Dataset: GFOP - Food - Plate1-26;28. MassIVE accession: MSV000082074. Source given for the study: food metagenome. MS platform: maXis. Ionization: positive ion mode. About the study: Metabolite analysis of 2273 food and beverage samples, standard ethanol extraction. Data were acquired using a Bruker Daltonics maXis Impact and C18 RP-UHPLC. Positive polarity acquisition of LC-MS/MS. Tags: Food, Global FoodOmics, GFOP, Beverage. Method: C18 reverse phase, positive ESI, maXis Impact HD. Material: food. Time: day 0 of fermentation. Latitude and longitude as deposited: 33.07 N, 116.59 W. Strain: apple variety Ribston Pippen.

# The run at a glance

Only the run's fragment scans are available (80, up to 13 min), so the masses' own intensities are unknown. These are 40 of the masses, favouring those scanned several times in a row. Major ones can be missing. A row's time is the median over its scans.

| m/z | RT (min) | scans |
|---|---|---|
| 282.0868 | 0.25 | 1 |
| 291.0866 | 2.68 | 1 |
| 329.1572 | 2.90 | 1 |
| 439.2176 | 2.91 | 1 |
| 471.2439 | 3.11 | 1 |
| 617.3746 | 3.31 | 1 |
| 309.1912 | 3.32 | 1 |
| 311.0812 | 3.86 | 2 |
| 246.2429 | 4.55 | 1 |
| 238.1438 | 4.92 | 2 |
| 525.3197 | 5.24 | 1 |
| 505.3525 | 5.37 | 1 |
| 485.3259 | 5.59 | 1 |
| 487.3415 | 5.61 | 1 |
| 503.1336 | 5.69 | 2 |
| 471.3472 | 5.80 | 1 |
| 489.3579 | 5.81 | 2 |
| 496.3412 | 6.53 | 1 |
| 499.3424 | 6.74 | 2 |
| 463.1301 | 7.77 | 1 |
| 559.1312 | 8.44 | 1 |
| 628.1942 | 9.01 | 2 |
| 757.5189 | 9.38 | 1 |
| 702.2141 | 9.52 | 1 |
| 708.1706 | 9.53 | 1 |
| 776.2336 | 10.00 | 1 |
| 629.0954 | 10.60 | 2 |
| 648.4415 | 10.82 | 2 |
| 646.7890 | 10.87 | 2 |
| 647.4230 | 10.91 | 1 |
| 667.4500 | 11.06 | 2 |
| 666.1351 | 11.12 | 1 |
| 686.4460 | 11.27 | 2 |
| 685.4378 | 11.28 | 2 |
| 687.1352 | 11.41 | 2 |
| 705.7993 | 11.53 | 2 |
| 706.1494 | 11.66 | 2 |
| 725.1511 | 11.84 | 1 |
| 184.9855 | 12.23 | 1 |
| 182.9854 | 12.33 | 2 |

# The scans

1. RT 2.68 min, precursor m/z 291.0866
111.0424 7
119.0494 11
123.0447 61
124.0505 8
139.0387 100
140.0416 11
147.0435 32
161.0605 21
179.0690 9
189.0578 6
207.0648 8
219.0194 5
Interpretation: C15H14O6, seen as [M+H]+. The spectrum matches epicatechin, Oc1cc(O)c2c(c1)OC(c1ccc(O)c(O)c1)C(O)C2 (MSI level 2). The isomer 3`,4,4`,5,7-Pentahydroxyflavan (Oc1cc(O)c2c(c1)OC(c1ccc(O)c(O)c1)CC2O) fits about as well.
Fragment ions: m/z 119.0494 C8H7O+ loss of C7H8O5; m/z 123.0447 C7H7O2+ loss of C8H8O4; m/z 139.0387 C7H7O3+ loss of C8H8O3; m/z 147.0435 C9H7O2+ loss of C6H8O4; m/z 161.0605 C10H9O2+ loss of C5H6O4; m/z 179.0690 C10H11O3+ loss of C5H4O3; m/z 207.0648 C11H11O4+ loss of C4H4O2

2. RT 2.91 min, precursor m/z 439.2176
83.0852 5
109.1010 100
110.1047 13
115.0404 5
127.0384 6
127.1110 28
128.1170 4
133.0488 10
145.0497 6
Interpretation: Ion C19H35O11+, likely [M+H]+ of C19H34O11; structure open. Estimated probability 0.73. Class: Fatty Acyls.
Fragment ions: m/z 83.0852 C6H11+; m/z 109.1010 C8H13+; m/z 127.0384 C6H7O3+; m/z 127.1110 C8H15O+; m/z 133.0488 C5H9O4+; m/z 145.0497 C6H9O4+

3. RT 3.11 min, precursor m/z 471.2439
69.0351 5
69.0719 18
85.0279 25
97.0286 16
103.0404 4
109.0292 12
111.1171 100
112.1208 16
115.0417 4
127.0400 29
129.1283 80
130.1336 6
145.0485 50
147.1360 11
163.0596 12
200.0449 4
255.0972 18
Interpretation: Likely CC(C)CCC(O)CCOC1OC(CO)C(O)C(O)C1OC1OC(CO)C(O)C(O)C1O or a close isomer (C20H38O12, [M+H]+). Estimated probability 0.79. Class: Fatty Acyls.
Fragment ions: m/z 85.0279 C4H5O2+; m/z 97.0286 C5H5O2+; m/z 109.0292 C6H5O2+; m/z 111.1171 C8H15+; m/z 129.1283 C8H17O+; m/z 145.0485 C6H9O4+; m/z 163.0596 C6H11O5+

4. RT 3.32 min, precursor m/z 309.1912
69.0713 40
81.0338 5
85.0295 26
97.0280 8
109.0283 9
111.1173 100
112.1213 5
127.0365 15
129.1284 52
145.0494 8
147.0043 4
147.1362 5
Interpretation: Ion C14H29O7+, likely [M+H]+ of C14H28O7; structure open. Estimated probability 0.97.
Fragment ions: m/z 81.0338 C5H5O+; m/z 97.0280 C5H5O2+; m/z 109.0283 C6H5O2+; m/z 111.1173 C8H15+ loss of C6H14O7; m/z 129.1284 C8H17O+ loss of C6H12O6; m/z 145.0494 C6H9O4+

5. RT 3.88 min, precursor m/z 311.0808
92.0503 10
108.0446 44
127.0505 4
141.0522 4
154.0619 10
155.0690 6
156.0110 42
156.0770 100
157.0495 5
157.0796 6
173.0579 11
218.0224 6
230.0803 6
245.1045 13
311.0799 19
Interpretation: Likely Sulfadimethoxine, COc1cc(NS(=O)(=O)c2ccc(N)cc2)nc(OC)n1 (C12H14N4O4S, [M+H]+). Estimated probability 0.79.
Fragment ions: m/z 92.0503 C6H6N+ from *c1ccc(N)cc1; m/z 108.0446 C6H6NO+; m/z 127.0505 C5H7N2O2+ loss of C7H8N2O2S; m/z 154.0619 C6H8N3O2+ from *Nc1cc(OC)nc(OC)n1; m/z 156.0110 C6H6NO2S+ from *S(=O)(=O)c1ccc(N)cc1; m/z 156.0770 C6H10N3O2+ from *Nc1cc(OC)nc(OC)n1; m/z 157.0495 C7H9O4+ loss of C5H6N4S; m/z 173.0579 C9H7N3O+•; m/z 218.0224 C6H8N3O4S+ from *S(=O)(=O)Nc1cc(OC)nc(OC)n1; m/z 245.1045 C12H13N4O2+ loss of H2O2S; m/z 311.0799 C12H15N4O4S+ (precursor)
Ranked candidates for C12H14N4O4S [M+H]+: 0.79 Sulfadimethoxine, COc1cc(NS(=O)(=O)c2ccc(N)cc2)nc(OC)n1; 0.09 sulphamoprine, COc1cc(OC)nc(NS(=O)(=O)c2ccc(N)cc2)n1; 0.05 Sulfadoxine, COc1ncnc(NS(=O)(=O)c2ccc(N)cc2)c1OC; 0.07 something else

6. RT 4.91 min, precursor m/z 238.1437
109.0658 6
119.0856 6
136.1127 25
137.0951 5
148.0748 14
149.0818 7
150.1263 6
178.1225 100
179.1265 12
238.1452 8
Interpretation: Ion C13H20NO3+, likely [M+H]+ of C13H19NO3; structure open. Estimated probability 0.89.
Fragment ions: m/z 109.0658 C7H9O+ loss of C6H11NO2; m/z 119.0856 C9H11+ loss of C4H9NO3; m/z 136.1127 C9H14N+ loss of C4H6O3; m/z 137.0951 C9H13O+ loss of C4H7NO2; m/z 148.0748 C9H10NO+ loss of C4H10O2; m/z 178.1225 C11H16NO+ loss of C2H4O2; m/z 238.1452 C13H20NO3+ (precursor)

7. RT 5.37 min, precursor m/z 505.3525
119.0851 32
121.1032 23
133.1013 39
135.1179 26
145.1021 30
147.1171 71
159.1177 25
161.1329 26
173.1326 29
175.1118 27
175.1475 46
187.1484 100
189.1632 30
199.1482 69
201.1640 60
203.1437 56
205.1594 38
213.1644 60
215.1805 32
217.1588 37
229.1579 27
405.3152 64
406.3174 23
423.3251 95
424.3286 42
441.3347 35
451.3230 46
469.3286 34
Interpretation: Ion C30H49O6+, likely [M+H]+ of C30H48O6; structure open. Estimated probability 0.98. Class: Prenol lipids.
Fragment ions: m/z 119.0851 C9H11+; m/z 133.1013 C10H13+; m/z 145.1021 C11H13+; m/z 147.1171 C11H15+; m/z 159.1177 C12H15+; m/z 161.1329 C12H17+; m/z 173.1326 C13H17+; m/z 175.1118 C12H15O+; m/z 175.1475 C13H19+; m/z 187.1484 C14H19+; m/z 189.1632 C14H21+; m/z 199.1482 C15H19+; m/z 201.1640 C15H21+; m/z 203.1437 C14H19O+; m/z 205.1594 C14H21O+; m/z 213.1644 C16H21+; m/z 215.1805 C16H23+; m/z 217.1588 C15H21O+; m/z 229.1579 C16H21O+; m/z 405.3152 C29H41O+; m/z 423.3251 C29H43O2+; m/z 441.3347 C29H45O3+ loss of CH2O2 + H2O; m/z 451.3230 C30H43O3+ loss of 3 H2O; m/z 469.3286 C30H45O4+ loss of 2 H2O
Ranked candidates for C30H48O6 [M+H]+: 0.22 1,2,3,19-Tetrahydroxyurs-12-en-28-oic acid, CC1CCC2(C(=O)O)CCC3(C)C(=CCC4C5(C)C(O)C(O)C(O)C(C)(C)C5CCC43C)C2C1(C)O; 0.21 Myrianthic acid, CC1CCC2(C(=O)O)CCC3(C)C(=CCC4C5(C)CC(O)C(O)C(C)(CO)C5CCC43C)C2C1(C)O; 0.04 Roxburic acid, CC1CCC2(C(=O)O)CCC3(C)C(=CCC4C5(C)CC(O)C(O)C(C)(C)C5CC(O)C43C)C2C1(C)O; 0.53 something else

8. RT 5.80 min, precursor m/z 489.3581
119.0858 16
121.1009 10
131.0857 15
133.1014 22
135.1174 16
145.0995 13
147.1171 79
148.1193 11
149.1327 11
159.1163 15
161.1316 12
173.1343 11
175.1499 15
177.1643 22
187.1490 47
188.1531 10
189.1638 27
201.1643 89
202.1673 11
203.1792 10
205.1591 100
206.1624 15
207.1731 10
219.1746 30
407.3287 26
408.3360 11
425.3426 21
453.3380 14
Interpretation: Level 2: euscaphic acid | C30H48O5 | [M+H]+ | CC1CCC2(C(=O)O)CCC3(C)C(=CCC4C5(C)CC(O)C(O)C(C)(C)C5CCC43C)C2C1(C)O The spectrum does not separate it from arjunic acid (CC1(C)CCC2(C(=O)O)CCC3(C)C(=CCC4C5(C)CC(O)C(O)C(C)(C)C5CCC43C)C2C1O).
Fragment ions: m/z 119.0858 C9H11+; m/z 121.1009 C9H13+; m/z 131.0857 C10H11+; m/z 133.1014 C10H13+; m/z 135.1174 C10H15+; m/z 147.1171 C11H15+; m/z 149.1327 C11H17+; m/z 159.1163 C12H15+; m/z 161.1316 C12H17+; m/z 177.1643 C13H21+; m/z 187.1490 C14H19+; m/z 189.1638 C14H21+; m/z 201.1643 C15H21+; m/z 205.1591 C14H21O+; m/z 207.1731 C14H23O+; m/z 219.1746 C15H23O+; m/z 407.3287 C29H43O+; m/z 408.3360 C29H44O+•; m/z 425.3426 C29H45O2+ loss of CH2O2 + H2O; m/z 453.3380 C30H45O3+ loss of 2 H2O

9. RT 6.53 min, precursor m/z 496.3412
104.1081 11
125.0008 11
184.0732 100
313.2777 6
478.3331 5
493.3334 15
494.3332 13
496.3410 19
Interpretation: LPC 16:0, C24H50NO7P, [M+H]+; lysophosphatidylcholine by its class-specific fragments. The spectrum gives chain length, not branching or attachment site.
Fragment ions: m/z 125.0008 C2H6O4P+; m/z 184.0732 C5H15NO4P+; m/z 496.3410 C24H51NO7P+ (precursor)

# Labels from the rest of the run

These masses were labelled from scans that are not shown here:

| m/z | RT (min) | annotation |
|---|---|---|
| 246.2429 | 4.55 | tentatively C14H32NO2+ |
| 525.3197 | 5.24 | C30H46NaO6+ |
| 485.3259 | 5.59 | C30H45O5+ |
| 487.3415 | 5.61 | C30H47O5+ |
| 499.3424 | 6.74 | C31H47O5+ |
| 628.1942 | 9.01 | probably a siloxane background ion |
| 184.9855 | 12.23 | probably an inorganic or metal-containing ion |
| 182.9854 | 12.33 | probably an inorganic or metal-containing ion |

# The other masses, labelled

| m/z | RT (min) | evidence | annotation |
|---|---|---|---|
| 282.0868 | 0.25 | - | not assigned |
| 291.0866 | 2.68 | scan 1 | putatively epicatechin or an isomer, C15H14O6 [M+H]+ |
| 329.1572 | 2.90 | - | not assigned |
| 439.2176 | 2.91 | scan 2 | probably C19H34O11 [M+H]+ |
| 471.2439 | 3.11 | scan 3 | likely CC(C)CCC(O)CCOC1OC(CO)C(O)C(O)C1OC1OC(CO)C(O)C(O)C1O or an isomer, C20H38O12 [M+H]+ |
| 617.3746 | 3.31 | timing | probably [2M+H]+ of the molecule that gives 309.1912 (C14H28O7) |
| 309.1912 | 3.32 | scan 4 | probably C14H28O7 [M+H]+ |
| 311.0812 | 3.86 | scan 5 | likely Sulfadimethoxine, C12H14N4O4S [M+H]+, often an added standard |
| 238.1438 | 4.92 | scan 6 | probably C13H19NO3 [M+H]+ |
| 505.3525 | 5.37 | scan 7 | probably C30H48O6 [M+H]+ |
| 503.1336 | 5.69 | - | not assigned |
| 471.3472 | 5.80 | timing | probably [M+H-H2O]+ of the molecule that gives 489.3579 (putatively euscaphic acid or an isomer) |
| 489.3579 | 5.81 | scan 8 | putatively euscaphic acid or an isomer, C30H48O5 [M+H]+ |
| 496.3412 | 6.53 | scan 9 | LPC 16:0, C24H50NO7P [M+H]+ |
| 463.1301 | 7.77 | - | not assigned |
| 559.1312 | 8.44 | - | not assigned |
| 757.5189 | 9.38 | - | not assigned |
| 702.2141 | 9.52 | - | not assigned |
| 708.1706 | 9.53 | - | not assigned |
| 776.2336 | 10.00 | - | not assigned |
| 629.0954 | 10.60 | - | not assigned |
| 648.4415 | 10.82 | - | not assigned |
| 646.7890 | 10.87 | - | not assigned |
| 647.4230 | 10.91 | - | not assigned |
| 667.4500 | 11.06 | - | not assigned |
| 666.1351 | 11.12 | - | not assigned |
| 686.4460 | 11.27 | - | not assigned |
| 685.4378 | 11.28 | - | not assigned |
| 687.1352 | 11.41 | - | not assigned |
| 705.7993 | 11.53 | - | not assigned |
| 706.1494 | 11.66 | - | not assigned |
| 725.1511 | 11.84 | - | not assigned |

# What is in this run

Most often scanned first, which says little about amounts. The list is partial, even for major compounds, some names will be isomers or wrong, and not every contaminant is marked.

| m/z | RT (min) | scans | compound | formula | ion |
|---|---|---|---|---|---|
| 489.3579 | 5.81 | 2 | putatively euscaphic acid or an isomer | C30H48O5 | [M+H]+ |
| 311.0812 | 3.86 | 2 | likely Sulfadimethoxine, often an added standard | C12H14N4O4S | [M+H]+ |
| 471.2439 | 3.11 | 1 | likely CC(C)CCC(O)CCOC1OC(CO)C(O)C(O)C1OC1OC(CO)C(O)C(O)C1O or an isomer | C20H38O12 | [M+H]+ |
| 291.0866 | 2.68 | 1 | putatively epicatechin or an isomer | C15H14O6 | [M+H]+ |
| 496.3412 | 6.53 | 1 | LPC 16:0 | C24H50NO7P | [M+H]+ |